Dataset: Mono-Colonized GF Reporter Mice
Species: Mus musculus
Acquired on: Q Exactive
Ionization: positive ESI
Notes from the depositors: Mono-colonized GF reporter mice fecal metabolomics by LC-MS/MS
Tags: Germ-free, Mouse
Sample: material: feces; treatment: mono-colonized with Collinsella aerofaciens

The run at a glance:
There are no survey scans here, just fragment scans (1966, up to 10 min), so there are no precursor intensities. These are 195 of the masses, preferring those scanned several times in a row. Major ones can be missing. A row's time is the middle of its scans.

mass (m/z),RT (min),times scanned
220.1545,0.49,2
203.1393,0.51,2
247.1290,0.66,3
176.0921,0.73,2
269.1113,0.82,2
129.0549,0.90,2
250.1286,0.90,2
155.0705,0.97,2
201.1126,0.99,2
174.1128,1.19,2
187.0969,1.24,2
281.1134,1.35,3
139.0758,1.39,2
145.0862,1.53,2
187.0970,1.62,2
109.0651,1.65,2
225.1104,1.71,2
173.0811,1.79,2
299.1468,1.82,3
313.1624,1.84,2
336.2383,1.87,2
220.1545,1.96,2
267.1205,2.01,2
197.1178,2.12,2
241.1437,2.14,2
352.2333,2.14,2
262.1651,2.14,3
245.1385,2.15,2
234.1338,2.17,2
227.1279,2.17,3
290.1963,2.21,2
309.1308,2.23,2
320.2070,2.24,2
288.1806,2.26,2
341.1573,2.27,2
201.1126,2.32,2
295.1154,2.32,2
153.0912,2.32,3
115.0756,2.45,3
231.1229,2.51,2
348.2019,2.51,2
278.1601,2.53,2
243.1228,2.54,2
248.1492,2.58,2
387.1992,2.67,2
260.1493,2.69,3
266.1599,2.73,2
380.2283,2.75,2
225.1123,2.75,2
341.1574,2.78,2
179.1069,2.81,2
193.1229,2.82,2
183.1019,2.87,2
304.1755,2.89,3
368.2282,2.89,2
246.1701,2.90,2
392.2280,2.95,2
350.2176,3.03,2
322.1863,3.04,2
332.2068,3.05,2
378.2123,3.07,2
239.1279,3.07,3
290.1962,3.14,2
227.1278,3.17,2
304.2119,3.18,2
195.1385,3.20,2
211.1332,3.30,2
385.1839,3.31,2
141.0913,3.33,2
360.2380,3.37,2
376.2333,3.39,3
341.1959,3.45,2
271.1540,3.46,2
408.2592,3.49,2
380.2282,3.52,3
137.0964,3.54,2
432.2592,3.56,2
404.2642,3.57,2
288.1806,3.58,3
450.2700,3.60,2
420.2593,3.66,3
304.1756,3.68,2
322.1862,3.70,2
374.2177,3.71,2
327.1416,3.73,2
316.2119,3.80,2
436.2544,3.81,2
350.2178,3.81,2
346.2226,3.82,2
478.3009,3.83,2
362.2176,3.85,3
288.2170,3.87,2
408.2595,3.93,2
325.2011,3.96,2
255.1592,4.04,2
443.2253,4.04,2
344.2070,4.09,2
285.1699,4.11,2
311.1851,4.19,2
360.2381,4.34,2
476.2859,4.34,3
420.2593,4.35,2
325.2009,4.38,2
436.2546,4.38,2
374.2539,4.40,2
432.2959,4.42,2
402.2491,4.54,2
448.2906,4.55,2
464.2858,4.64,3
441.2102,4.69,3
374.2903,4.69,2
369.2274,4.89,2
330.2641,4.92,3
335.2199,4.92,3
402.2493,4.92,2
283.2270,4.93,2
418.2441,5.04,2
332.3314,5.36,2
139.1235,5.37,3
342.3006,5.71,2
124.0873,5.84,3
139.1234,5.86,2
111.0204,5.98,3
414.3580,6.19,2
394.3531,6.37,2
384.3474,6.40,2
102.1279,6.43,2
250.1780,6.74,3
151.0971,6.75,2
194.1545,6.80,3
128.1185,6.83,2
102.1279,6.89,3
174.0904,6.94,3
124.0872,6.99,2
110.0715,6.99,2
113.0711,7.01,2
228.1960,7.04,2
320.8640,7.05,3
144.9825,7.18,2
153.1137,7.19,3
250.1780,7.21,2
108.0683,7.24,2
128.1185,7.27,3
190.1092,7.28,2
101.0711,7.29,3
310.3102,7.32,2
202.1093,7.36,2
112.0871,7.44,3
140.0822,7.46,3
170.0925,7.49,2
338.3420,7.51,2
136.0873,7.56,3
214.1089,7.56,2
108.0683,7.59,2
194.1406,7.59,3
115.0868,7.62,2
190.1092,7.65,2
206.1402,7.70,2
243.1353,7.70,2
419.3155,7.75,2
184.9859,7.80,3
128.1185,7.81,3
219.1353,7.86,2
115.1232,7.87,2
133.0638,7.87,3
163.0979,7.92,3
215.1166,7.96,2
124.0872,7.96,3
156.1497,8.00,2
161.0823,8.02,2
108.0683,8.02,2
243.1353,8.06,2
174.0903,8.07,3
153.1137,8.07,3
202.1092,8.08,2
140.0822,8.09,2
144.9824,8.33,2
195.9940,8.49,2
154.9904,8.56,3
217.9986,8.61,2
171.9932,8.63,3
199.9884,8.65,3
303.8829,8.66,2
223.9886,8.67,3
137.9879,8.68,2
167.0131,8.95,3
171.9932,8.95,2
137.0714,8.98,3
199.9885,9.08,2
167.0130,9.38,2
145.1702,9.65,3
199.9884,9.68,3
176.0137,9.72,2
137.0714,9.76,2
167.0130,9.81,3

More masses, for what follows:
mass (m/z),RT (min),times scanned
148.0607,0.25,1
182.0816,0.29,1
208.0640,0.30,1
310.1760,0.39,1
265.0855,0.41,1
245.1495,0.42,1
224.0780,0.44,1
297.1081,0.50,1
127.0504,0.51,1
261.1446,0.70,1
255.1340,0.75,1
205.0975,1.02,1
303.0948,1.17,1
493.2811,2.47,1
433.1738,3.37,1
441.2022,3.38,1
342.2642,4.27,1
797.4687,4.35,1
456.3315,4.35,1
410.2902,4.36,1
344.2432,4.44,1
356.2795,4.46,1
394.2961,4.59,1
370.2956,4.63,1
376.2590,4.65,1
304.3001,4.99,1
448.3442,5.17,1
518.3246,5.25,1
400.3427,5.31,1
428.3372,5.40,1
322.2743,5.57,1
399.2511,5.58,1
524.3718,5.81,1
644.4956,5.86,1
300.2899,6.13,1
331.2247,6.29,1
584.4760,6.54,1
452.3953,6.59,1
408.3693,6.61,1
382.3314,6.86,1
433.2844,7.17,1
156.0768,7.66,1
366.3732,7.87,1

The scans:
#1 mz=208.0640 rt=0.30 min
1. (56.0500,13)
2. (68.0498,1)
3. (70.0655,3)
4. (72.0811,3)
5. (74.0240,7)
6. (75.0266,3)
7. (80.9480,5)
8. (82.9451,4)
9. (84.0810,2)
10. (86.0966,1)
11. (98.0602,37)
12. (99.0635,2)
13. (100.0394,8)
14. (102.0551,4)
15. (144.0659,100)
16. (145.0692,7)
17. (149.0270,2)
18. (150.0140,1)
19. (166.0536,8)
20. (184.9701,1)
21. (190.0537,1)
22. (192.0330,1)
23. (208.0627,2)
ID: [M+H]+ of C7H13NO4S; best candidate, uncertain: N-Acetylmethionine sulfoxide, CC(=O)NC(CCS(C)=O)C(=O)O. Class: Carboxylic acids and derivatives.
Fragment ions:
56.0500 C3H6N+
74.0240 C2H4NO2+
98.0602 C5H8NO+
100.0394 C4H6NO2+
102.0551 C4H8NO2+
144.0659 C6H10NO3+ (CH4OS lost)
166.0536 C5H12NO3S+ (C2H2O lost)
208.0627 precursor
Chance of each structure for C7H13NO4S [M+H]+:
N-Acetylmethionine sulfoxide, CC(=O)NC(CCS(C)=O)C(=O)O (0.66)
not listed (0.34)

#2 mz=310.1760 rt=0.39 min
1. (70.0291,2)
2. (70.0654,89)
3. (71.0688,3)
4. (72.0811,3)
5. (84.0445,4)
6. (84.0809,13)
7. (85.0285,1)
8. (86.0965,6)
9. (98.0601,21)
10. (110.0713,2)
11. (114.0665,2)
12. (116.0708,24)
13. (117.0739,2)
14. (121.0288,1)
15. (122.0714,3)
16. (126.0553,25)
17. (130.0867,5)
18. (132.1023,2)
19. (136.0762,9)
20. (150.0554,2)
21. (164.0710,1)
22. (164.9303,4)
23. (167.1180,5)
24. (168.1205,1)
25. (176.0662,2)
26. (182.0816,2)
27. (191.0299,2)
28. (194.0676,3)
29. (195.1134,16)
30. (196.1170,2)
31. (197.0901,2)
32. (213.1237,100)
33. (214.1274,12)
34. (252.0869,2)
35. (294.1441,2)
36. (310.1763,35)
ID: [M+H]+ of C15H23N3O4; probably Pro-Pro-Pro, O=C(O)C1CCCN1C(=O)C1CCCN1C(=O)C1CCCN1 or a near isomer.
Fragment ions:
70.0654 C4H8N+
84.0809 C5H10N+
86.0965 C5H12N+
98.0601 C5H8NO+
116.0708 C5H10NO2+
126.0553 C6H8NO2+
130.0867 C6H12NO2+
136.0762 C8H10NO+
167.1180 C9H15N2O+
195.1134 C10H15N2O2+
213.1237 C10H17N2O3+ (C5H7NO lost)
310.1763 precursor

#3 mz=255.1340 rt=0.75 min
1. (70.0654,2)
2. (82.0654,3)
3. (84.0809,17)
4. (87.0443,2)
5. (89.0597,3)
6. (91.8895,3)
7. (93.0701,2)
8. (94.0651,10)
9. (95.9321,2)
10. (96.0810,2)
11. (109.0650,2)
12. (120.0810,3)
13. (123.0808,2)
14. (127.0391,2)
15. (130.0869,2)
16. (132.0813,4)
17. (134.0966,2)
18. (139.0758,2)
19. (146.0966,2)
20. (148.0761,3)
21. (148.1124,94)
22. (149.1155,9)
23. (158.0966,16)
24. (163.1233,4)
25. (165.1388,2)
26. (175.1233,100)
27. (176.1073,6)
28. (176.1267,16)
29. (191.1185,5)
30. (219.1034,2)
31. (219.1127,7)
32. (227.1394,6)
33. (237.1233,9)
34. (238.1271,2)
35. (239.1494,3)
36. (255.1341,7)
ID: [M+H]+ of C12H18N2O4; best candidate, uncertain: pyrraline, NC(CCCCn1c(C=O)ccc1CO)C(=O)O.
Fragment ions:
84.0809 C5H10N+
94.0651 C6H8N+
132.0813 C9H10N+
148.1124 C10H14N+
158.0966 C11H12N+
163.1233 C10H15N2+ (C2H4O4 lost)
175.1233 C11H15N2+ (CH4O4 lost)
176.1073 C11H14NO+ (CH5NO3 lost)
191.1185 C11H15N2O+ (CH2O2 + H2O lost)
219.1127 C12H15N2O2+ (2 H2O lost)
227.1394 C11H19N2O3+ (CO lost)
237.1233 C12H17N2O3+ (H2O lost)
255.1341 precursor
Chance of each structure for C12H18N2O4 [M+H]+:
pyrraline, NC(CCCCn1c(C=O)ccc1CO)C(=O)O (0.69)
NC(CCCCc1cc(CO)[nH]c1C=O)C(=O)O (0.04)
not listed (0.27)

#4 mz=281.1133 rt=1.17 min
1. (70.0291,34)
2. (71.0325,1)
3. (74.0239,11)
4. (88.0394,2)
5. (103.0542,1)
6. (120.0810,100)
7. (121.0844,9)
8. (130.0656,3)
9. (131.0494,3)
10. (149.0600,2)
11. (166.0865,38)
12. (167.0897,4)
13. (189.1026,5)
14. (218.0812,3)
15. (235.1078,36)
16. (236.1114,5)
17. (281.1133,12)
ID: [M+H]+ of C13H16N2O5; best candidate, uncertain: beta-aspartyl-phenylalanine, NC(CC(=O)NC(Cc1ccccc1)C(=O)O)C(=O)O.
Fragment ions:
70.0291 C3H4NO+
74.0239 C2H4NO2+
120.0810 C8H10N+
166.0865 C9H12NO2+
189.1026 C11H13N2O+ (C2H4O4 lost)
235.1078 C12H15N2O3+ (CH2O2 lost)
281.1133 precursor
Chance of each structure for C13H16N2O5 [M+H]+:
beta-aspartyl-phenylalanine, NC(CC(=O)NC(Cc1ccccc1)C(=O)O)C(=O)O (0.62)
Asp-Phe, NC(CC(=O)O)C(=O)NC(Cc1ccccc1)C(=O)O (0.05)
not listed (0.33)

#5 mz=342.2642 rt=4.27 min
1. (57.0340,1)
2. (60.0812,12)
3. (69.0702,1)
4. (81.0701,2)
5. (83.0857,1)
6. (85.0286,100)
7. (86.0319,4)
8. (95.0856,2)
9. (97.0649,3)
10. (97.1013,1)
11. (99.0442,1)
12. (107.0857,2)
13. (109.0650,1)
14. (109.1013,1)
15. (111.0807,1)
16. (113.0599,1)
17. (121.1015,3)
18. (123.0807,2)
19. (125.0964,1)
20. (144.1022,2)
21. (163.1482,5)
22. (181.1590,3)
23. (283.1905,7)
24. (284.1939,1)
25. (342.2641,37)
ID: acylcarnitine; CAR 12:1; C19H35NO4; [M+H]+.
Fragment ions:
60.0812 C3H10N+
85.0286 C4H5O2+
163.1482 C12H19+
283.1905 C16H27O4+ (C3H9N lost)
342.2641 precursor

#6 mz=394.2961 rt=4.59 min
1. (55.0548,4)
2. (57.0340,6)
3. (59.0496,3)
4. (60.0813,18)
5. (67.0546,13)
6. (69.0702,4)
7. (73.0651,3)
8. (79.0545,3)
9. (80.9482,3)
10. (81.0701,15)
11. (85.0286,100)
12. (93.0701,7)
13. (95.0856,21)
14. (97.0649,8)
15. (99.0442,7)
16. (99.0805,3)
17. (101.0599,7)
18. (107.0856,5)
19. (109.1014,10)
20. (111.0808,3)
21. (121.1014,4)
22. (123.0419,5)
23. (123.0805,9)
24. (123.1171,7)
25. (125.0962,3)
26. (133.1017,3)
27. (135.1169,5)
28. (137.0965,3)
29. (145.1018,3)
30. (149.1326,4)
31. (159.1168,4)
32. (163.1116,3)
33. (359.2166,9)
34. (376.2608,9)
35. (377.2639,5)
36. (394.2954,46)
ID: acylcarnitine; CAR 16:3; C23H39NO4; [M+H]+. The chain is known only by its carbons and double bonds.
Fragment ions:
57.0340 C3H5O+
60.0813 C3H10N+
67.0546 C5H7+
69.0702 C5H9+
81.0701 C6H9+
85.0286 C4H5O2+
93.0701 C7H9+
95.0856 C7H11+
97.0649 C6H9O+
99.0442 C5H7O2+
101.0599 C5H9O2+
107.0856 C8H11+
109.1014 C8H13+
123.1171 C9H15+
135.1169 C10H15+
159.1168 C12H15+
394.2954 precursor

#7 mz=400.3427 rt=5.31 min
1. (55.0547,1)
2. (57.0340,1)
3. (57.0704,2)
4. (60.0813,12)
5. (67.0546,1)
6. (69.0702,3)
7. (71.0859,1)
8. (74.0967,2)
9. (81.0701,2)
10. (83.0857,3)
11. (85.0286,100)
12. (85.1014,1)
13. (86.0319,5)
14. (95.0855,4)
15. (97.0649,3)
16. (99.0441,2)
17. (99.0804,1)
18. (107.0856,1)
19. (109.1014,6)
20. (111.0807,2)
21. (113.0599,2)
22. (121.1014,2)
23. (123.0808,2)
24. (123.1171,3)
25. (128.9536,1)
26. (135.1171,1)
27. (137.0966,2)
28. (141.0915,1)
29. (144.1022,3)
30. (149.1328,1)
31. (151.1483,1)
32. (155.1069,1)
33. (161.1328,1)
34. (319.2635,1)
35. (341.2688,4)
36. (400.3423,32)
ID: Fragments are those of a acylcarnitine. Mass fits CAR 16:0, C23H45NO4, as [M+H]+. The spectrum gives chain length, not branching or attachment site.
Fragment ions:
60.0813 C3H10N+
85.0286 C4H5O2+
95.0855 C7H11+
109.1014 C8H13+
400.3423 precursor

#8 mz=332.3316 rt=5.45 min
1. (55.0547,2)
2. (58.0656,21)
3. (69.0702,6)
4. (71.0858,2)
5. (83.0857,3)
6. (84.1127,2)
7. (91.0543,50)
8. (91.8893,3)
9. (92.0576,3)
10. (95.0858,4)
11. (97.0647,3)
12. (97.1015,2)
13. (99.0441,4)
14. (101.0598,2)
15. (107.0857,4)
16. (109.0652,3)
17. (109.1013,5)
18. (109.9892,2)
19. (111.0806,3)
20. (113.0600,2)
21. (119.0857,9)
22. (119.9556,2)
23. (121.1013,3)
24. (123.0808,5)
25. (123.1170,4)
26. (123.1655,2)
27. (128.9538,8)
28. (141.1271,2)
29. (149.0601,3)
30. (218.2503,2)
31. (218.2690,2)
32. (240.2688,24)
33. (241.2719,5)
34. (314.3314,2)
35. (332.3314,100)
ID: [M]+ of C23H42N; probably Benzyl-dimethyl-tetradecylammonium, CCCCCCCCCCCCCC[N+](C)(C)Cc1ccccc1 or a near isomer. Class: Benzene and substituted derivatives.
Fragment ions:
55.0547 C4H7+
58.0656 C3H8N+
69.0702 C5H9+
71.0858 C5H11+
83.0857 C6H11+
91.0543 C7H7+
95.0858 C7H11+
107.0857 C8H11+
109.1013 C8H13+
119.0857 C9H11+
123.1170 C9H15+
240.2688 C16H34N+ (C7H8 lost)
332.3314 precursor

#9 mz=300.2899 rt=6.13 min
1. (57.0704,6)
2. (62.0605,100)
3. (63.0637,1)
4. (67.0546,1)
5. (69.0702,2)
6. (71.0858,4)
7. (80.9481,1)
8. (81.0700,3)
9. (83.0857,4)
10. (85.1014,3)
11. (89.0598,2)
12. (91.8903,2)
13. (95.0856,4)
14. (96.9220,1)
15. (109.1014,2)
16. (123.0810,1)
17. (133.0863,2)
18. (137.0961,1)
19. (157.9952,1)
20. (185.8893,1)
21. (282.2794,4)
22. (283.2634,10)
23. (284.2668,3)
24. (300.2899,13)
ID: [M+H]+, C18H37NO2, CCCCCCCCCCCCCCCC(=O)NCCO, Palmitoylethanolamide [level 2] Shorthand NAE 16:0. Chain, branch and double-bond positions are not determined.
Fragment ions:
57.0704 C4H9+
62.0605 C2H8NO+
69.0702 C5H9+
71.0858 C5H11+
81.0700 C6H9+
83.0857 C6H11+
85.1014 C6H13+
95.0856 C7H11+
109.1014 C8H13+
282.2794 C18H36NO+ (H2O lost)
283.2634 C18H35O2+ (NH3 lost)
300.2899 precursor

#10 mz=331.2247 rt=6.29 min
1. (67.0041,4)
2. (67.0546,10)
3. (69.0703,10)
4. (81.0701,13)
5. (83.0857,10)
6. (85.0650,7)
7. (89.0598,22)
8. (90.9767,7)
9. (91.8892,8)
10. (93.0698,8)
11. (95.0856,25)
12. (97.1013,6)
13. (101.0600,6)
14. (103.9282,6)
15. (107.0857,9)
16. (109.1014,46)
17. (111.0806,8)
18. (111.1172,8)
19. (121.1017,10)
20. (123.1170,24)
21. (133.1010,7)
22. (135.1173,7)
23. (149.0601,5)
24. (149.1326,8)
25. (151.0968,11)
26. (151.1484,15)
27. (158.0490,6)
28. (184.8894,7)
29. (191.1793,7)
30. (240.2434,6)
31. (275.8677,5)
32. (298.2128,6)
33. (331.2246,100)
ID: A weak lead: FA 18:3;O methyl ester, C19H32O3, [M+Na]+. Another ion of the same compound would help confirm this.
Fragment ions:
67.0546 C5H7+
69.0703 C5H9+
81.0701 C6H9+
83.0857 C6H11+
85.0650 C5H9O+
93.0698 C7H9+
95.0856 C7H11+
97.1013 C7H13+
101.0600 C5H9O2+
107.0857 C8H11+
109.1014 C8H13+
111.0806 C7H11O+
111.1172 C8H15+
123.1170 C9H15+
133.1010 C10H13+
135.1173 C10H15+
149.0601 C9H9O2+
149.1326 C11H17+
151.1484 C11H19+
191.1793 C14H23+
331.2246 precursor

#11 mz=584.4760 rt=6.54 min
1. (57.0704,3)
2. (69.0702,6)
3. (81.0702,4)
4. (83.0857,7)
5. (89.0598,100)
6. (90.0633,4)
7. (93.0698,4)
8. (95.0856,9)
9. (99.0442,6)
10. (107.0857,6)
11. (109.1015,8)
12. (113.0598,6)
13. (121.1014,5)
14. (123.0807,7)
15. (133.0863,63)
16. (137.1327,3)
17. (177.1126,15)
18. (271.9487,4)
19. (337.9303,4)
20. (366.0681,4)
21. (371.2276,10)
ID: Tentatively CCCCCCCCCCCCCCOCCOCCOCCOCCOCCOCCOCCOCCO or a related isomer (C30H62O9, [M+NH4]+).
Fragment ions:
69.0702 C5H9+
83.0857 C6H11+
89.0598 C4H9O2+
93.0698 C7H9+
95.0856 C7H11+
99.0442 C5H7O2+
107.0857 C8H11+
109.1015 C8H13+
113.0598 C6H9O2+
133.0863 C6H13O3+
177.1126 C8H17O4+
371.2276 C16H35O9+

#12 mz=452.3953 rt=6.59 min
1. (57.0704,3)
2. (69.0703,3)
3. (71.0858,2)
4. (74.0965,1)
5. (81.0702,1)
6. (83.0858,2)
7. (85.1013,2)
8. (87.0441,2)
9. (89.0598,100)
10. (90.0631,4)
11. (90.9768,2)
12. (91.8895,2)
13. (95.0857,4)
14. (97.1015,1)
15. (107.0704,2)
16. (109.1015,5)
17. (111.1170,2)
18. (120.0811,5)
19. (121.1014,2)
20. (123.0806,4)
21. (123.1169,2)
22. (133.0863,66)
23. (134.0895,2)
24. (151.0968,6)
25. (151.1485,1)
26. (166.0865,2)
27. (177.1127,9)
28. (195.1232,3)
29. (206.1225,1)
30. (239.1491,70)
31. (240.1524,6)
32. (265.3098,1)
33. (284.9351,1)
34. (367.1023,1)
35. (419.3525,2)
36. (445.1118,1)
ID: [M+NH4]+ of C24H50O6; probably CCCCCCCCCCCCCCOCCOCCOCCOCCOCCO or a near isomer. Class: Organooxygen compounds.
Fragment ions:
109.1015 C8H13+
151.0968 C6H15O4+
239.1491 C10H23O6+

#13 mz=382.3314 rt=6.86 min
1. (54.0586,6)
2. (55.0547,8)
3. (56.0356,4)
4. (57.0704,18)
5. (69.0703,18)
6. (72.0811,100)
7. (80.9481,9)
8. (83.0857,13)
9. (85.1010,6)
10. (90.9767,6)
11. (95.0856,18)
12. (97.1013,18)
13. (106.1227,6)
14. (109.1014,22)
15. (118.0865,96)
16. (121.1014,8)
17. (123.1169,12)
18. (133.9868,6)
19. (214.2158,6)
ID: A weak lead: FA 18:1 amide of valine, C23H43NO3, [M+H]+.
Fragment ions:
55.0547 C4H7+
57.0704 C4H9+
69.0703 C5H9+
72.0811 C4H10N+
83.0857 C6H11+
85.1010 C6H13+
95.0856 C7H11+
97.1013 C7H13+
109.1014 C8H13+
118.0865 C5H12NO2+
123.1169 C9H15+

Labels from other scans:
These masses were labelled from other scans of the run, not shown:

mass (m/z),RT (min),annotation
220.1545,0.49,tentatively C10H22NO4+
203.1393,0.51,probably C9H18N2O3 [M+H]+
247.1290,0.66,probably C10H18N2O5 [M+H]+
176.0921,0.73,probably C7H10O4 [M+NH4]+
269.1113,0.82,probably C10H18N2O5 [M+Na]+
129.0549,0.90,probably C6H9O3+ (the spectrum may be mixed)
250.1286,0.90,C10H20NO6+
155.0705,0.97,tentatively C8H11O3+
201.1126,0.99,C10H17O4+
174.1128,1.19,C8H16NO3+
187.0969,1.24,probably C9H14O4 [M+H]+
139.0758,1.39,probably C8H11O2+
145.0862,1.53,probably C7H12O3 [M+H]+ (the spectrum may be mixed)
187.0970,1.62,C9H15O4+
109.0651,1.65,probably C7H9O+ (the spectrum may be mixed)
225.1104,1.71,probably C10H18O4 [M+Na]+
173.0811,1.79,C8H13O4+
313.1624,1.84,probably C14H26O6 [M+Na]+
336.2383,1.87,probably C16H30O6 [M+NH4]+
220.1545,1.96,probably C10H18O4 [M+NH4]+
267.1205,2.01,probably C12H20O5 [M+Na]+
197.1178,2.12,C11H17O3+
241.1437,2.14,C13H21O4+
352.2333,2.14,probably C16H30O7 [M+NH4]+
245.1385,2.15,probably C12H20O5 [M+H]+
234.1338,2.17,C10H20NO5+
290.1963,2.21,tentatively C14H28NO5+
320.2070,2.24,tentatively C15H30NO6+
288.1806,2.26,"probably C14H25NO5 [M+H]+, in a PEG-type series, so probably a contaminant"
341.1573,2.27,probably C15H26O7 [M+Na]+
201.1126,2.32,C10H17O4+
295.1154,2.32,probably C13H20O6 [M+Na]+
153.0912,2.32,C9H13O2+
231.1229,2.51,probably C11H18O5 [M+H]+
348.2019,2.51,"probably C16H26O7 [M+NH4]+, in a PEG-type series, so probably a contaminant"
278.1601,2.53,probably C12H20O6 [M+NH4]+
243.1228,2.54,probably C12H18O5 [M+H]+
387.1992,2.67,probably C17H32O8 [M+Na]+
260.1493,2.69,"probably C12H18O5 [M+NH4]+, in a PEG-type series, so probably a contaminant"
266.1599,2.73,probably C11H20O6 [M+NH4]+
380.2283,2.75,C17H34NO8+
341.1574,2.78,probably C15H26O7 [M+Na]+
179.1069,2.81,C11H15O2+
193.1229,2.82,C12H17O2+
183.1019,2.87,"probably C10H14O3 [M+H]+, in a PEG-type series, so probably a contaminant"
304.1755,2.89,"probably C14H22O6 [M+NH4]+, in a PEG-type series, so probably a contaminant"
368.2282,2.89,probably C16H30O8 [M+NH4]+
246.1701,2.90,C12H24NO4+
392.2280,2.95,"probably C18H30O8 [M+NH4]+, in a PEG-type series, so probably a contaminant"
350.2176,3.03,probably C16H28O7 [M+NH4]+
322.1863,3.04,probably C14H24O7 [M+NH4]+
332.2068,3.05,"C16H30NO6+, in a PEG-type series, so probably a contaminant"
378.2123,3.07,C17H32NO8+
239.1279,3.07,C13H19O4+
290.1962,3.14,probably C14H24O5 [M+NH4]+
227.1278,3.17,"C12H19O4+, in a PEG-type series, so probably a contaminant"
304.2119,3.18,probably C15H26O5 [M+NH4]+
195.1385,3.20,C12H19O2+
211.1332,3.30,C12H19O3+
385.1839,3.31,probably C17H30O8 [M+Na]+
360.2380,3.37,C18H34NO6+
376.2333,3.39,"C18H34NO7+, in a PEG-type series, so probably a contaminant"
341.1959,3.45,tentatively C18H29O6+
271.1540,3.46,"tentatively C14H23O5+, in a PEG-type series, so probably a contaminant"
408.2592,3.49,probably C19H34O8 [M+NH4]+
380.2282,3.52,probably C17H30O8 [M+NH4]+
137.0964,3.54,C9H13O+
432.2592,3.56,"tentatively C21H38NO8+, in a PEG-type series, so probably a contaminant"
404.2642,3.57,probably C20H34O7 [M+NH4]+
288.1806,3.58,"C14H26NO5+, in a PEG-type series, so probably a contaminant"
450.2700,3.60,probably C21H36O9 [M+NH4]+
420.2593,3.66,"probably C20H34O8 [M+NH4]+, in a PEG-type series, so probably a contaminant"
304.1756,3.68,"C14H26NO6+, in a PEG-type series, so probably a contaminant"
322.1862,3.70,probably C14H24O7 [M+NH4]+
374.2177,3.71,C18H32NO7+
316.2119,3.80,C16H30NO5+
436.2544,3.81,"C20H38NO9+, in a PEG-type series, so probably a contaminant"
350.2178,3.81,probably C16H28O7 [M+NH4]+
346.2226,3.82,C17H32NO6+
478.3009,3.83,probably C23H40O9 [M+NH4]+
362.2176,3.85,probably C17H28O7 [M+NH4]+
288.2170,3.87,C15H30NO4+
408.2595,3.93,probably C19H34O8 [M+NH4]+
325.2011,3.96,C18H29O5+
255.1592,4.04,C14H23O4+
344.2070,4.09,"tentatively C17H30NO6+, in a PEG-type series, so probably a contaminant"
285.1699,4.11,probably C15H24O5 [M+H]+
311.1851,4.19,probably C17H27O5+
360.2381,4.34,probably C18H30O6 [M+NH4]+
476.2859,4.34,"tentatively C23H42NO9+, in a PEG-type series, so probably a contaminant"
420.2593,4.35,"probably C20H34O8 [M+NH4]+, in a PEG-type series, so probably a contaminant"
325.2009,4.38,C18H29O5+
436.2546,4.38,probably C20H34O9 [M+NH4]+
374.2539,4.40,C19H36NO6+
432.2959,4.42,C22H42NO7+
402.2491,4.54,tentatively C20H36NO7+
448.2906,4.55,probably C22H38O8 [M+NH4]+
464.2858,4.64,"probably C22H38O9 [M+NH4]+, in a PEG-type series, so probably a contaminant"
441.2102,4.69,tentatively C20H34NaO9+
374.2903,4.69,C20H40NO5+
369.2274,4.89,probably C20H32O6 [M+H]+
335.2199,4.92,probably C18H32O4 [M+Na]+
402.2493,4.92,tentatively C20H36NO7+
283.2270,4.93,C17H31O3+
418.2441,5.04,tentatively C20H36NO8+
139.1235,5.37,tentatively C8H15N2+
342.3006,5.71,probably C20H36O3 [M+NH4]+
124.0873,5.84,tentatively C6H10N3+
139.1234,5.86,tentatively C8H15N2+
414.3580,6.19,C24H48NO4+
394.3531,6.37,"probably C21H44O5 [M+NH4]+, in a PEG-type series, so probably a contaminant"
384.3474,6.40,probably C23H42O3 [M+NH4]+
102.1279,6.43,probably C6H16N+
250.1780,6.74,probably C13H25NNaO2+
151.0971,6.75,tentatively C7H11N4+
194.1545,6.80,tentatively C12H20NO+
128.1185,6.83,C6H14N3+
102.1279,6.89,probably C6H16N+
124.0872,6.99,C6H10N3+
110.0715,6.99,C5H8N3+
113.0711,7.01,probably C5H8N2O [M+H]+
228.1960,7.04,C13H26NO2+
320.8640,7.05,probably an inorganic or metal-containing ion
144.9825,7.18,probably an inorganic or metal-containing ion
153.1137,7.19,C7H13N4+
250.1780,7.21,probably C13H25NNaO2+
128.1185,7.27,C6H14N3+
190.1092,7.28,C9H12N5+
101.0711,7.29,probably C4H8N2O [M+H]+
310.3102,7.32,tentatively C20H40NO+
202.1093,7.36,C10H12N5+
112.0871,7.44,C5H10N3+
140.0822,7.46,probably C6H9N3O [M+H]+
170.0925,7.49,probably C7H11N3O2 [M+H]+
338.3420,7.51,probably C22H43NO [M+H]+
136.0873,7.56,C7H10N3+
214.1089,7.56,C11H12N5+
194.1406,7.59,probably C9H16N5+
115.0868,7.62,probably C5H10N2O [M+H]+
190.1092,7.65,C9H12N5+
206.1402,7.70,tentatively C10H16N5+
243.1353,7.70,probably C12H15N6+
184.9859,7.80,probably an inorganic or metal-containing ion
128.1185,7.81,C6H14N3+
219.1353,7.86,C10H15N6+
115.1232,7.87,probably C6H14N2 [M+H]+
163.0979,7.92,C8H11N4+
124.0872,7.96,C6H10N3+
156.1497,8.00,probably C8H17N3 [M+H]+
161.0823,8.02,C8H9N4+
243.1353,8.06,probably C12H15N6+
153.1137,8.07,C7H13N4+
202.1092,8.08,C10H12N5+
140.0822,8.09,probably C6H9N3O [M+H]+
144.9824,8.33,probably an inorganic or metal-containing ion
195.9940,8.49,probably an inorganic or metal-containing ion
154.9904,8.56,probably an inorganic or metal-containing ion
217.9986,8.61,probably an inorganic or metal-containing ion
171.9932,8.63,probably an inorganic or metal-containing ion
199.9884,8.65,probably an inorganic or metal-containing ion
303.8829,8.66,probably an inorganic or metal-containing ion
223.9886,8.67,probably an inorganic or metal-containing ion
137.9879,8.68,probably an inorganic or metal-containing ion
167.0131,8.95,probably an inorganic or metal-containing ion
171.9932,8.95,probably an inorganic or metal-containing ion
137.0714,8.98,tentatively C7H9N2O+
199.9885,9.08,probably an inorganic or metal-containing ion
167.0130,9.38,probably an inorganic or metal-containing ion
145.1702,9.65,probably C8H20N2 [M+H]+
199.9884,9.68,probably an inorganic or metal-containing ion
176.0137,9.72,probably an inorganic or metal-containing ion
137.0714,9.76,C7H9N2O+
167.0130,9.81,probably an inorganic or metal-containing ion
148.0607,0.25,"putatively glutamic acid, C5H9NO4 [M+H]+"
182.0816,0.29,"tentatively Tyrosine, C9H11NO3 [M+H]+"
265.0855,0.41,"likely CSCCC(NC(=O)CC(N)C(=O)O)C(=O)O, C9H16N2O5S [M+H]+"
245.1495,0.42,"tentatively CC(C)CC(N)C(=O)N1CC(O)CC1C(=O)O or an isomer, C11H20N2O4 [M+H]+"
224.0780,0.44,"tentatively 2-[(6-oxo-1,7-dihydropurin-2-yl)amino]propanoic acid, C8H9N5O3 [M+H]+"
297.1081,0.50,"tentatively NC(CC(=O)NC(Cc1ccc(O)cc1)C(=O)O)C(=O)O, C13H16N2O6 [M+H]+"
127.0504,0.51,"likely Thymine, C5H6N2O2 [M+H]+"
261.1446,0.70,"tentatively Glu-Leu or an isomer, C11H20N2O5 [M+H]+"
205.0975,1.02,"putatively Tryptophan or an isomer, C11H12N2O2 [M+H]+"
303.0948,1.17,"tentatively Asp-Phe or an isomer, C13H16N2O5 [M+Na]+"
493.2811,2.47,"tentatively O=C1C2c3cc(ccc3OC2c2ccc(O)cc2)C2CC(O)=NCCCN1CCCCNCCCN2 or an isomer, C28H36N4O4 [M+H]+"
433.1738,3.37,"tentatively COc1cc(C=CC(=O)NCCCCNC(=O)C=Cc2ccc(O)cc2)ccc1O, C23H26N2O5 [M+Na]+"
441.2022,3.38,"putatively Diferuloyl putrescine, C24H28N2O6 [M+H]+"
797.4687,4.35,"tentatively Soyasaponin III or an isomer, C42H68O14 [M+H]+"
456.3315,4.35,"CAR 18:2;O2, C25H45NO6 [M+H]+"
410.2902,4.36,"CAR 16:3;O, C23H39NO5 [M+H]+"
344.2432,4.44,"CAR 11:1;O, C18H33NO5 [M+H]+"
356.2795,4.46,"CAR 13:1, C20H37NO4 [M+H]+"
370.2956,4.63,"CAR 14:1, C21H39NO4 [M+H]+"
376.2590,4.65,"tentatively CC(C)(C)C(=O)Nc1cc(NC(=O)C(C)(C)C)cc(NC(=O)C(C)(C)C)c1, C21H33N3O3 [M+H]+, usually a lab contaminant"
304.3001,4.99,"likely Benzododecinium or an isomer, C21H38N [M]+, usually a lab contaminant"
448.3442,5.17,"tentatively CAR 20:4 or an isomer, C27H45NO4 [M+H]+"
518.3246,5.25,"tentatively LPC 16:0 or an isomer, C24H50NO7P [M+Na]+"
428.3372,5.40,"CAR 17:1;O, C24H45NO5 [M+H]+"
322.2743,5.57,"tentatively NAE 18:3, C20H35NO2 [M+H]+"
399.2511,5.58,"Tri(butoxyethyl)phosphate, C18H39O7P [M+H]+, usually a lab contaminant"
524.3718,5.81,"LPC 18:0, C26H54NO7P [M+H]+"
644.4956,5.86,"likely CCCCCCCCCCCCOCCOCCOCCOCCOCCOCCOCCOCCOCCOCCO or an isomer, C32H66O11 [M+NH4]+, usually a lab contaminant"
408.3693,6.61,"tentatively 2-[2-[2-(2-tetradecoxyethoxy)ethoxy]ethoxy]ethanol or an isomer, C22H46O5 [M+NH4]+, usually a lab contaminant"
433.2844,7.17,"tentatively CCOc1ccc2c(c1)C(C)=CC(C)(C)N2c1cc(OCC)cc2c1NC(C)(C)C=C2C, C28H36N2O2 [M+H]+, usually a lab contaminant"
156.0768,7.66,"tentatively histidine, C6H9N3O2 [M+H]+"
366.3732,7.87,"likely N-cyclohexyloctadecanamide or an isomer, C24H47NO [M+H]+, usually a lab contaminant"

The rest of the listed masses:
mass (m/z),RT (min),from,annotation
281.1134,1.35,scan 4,"tentatively beta-aspartyl-phenylalanine, C13H16N2O5 [M+H]+"
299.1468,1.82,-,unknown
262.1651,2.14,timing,probably [M+NH4]+ of the molecule that gives 245.1385 (C12H20O5)
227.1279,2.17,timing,probably [M+H-H2O]+ of the molecule that gives 245.1385 (C12H20O5)
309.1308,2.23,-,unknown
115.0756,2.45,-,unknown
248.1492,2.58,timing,probably [M+NH4]+ of the molecule that gives 231.1229 (C11H18O5)
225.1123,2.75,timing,"probably [M+H-H2O]+ of the molecule that gives 260.1493 (C12H18O5), in a PEG-type series, so probably a contaminant"
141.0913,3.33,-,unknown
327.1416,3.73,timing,probably [M+Na]+ of the molecule that gives 322.1862 (C14H24O7)
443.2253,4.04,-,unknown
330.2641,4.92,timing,probably [M+NH4]+ of the molecule that gives 335.2199 (C18H32O4)
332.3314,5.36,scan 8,"likely Benzyl-dimethyl-tetradecylammonium or an isomer, C23H42N [M]+, usually a lab contaminant"
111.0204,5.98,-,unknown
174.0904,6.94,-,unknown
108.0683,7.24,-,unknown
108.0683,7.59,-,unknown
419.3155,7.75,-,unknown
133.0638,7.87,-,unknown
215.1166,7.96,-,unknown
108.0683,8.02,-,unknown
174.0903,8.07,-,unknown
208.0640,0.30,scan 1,"tentatively N-Acetylmethionine sulfoxide, C7H13NO4S [M+H]+"
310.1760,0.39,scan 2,"likely Pro-Pro-Pro or an isomer, C15H23N3O4 [M+H]+"
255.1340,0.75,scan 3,"tentatively pyrraline, C12H18N2O4 [M+H]+"
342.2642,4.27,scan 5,"CAR 12:1, C19H35NO4 [M+H]+"
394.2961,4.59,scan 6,"CAR 16:3, C23H39NO4 [M+H]+"
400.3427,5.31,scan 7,"CAR 16:0, C23H45NO4 [M+H]+"
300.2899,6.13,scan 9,"putatively Palmitoylethanolamide or an isomer, C18H37NO2 [M+H]+"
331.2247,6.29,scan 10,"tentatively FA 18:3;O methyl ester, C19H32O3 [M+Na]+"
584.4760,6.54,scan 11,"tentatively CCCCCCCCCCCCCCOCCOCCOCCOCCOCCOCCOCCOCCO or an isomer, C30H62O9 [M+NH4]+, usually a lab contaminant"
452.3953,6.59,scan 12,"likely CCCCCCCCCCCCCCOCCOCCOCCOCCOCCO or an isomer, C24H50O6 [M+NH4]+, usually a lab contaminant"
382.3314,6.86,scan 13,"tentatively FA 18:1 amide of valine, C23H43NO3 [M+H]+"

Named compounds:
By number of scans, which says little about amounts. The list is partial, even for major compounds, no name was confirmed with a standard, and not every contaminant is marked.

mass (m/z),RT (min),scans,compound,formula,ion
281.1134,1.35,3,tentatively beta-aspartyl-phenylalanine,C13H16N2O5,[M+H]+
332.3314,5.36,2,"likely Benzyl-dimethyl-tetradecylammonium or an isomer, usually a lab contaminant",C23H42N,[M]+
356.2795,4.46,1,CAR 13:1,C20H37NO4,[M+H]+
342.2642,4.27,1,CAR 12:1,C19H35NO4,[M+H]+
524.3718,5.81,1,LPC 18:0,C26H54NO7P,[M+H]+
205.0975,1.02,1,putatively Tryptophan or an isomer,C11H12N2O2,[M+H]+
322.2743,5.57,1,tentatively NAE 18:3,C20H35NO2,[M+H]+
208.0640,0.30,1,tentatively N-Acetylmethionine sulfoxide,C7H13NO4S,[M+H]+
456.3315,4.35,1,CAR 18:2;O2,C25H45NO6,[M+H]+
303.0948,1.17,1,tentatively Asp-Phe or an isomer,C13H16N2O5,[M+Na]+
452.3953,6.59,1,"likely CCCCCCCCCCCCCCOCCOCCOCCOCCOCCO or an isomer, usually a lab contaminant",C24H50O6,[M+NH4]+
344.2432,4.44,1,CAR 11:1;O,C18H33NO5,[M+H]+
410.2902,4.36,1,CAR 16:3;O,C23H39NO5,[M+H]+
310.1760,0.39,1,likely Pro-Pro-Pro or an isomer,C15H23N3O4,[M+H]+
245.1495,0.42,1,tentatively CC(C)CC(N)C(=O)N1CC(O)CC1C(=O)O or an isomer,C11H20N2O4,[M+H]+
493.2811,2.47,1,tentatively O=C1C2c3cc(ccc3OC2c2ccc(O)cc2)C2CC(O)=NCCCN1CCCCNCCCN2 or an isomer,C28H36N4O4,[M+H]+
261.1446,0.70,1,tentatively Glu-Leu or an isomer,C11H20N2O5,[M+H]+
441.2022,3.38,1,putatively Diferuloyl putrescine,C24H28N2O6,[M+H]+
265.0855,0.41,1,likely CSCCC(NC(=O)CC(N)C(=O)O)C(=O)O,C9H16N2O5S,[M+H]+
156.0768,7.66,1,tentatively histidine,C6H9N3O2,[M+H]+
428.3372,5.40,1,CAR 17:1;O,C24H45NO5,[M+H]+
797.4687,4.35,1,tentatively Soyasaponin III or an isomer,C42H68O14,[M+H]+
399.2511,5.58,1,"Tri(butoxyethyl)phosphate, usually a lab contaminant",C18H39O7P,[M+H]+
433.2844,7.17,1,"tentatively CCOc1ccc2c(c1)C(C)=CC(C)(C)N2c1cc(OCC)cc2c1NC(C)(C)C=C2C, usually a lab contaminant",C28H36N2O2,[M+H]+
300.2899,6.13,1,putatively Palmitoylethanolamide or an isomer,C18H37NO2,[M+H]+
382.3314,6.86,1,tentatively FA 18:1 amide of valine,C23H43NO3,[M+H]+
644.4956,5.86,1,"likely CCCCCCCCCCCCOCCOCCOCCOCCOCCOCCOCCOCCOCCOCCO or an isomer, usually a lab contaminant",C32H66O11,[M+NH4]+
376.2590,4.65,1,"tentatively CC(C)(C)C(=O)Nc1cc(NC(=O)C(C)(C)C)cc(NC(=O)C(C)(C)C)c1, usually a lab contaminant",C21H33N3O3,[M+H]+
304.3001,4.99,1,"likely Benzododecinium or an isomer, usually a lab contaminant",C21H38N,[M]+
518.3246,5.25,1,tentatively LPC 16:0 or an isomer,C24H50NO7P,[M+Na]+
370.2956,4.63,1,CAR 14:1,C21H39NO4,[M+H]+
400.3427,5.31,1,CAR 16:0,C23H45NO4,[M+H]+
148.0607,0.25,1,putatively glutamic acid,C5H9NO4,[M+H]+
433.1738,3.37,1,tentatively COc1cc(C=CC(=O)NCCCCNC(=O)C=Cc2ccc(O)cc2)ccc1O,C23H26N2O5,[M+Na]+
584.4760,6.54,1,"tentatively CCCCCCCCCCCCCCOCCOCCOCCOCCOCCOCCOCCOCCO or an isomer, usually a lab contaminant",C30H62O9,[M+NH4]+
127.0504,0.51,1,likely Thymine,C5H6N2O2,[M+H]+
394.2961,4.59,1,CAR 16:3,C23H39NO4,[M+H]+
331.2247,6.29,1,tentatively FA 18:3;O methyl ester,C19H32O3,[M+Na]+
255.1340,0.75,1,tentatively pyrraline,C12H18N2O4,[M+H]+
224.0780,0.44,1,"tentatively 2-[(6-oxo-1,7-dihydropurin-2-yl)amino]propanoic acid",C8H9N5O3,[M+H]+
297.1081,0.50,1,tentatively NC(CC(=O)NC(Cc1ccc(O)cc1)C(=O)O)C(=O)O,C13H16N2O6,[M+H]+
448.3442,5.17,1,tentatively CAR 20:4 or an isomer,C27H45NO4,[M+H]+
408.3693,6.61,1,"tentatively 2-[2-[2-(2-tetradecoxyethoxy)ethoxy]ethoxy]ethanol or an isomer, usually a lab contaminant",C22H46O5,[M+NH4]+
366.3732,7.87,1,"likely N-cyclohexyloctadecanamide or an isomer, usually a lab contaminant",C24H47NO,[M+H]+
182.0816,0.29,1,tentatively Tyrosine,C9H11NO3,[M+H]+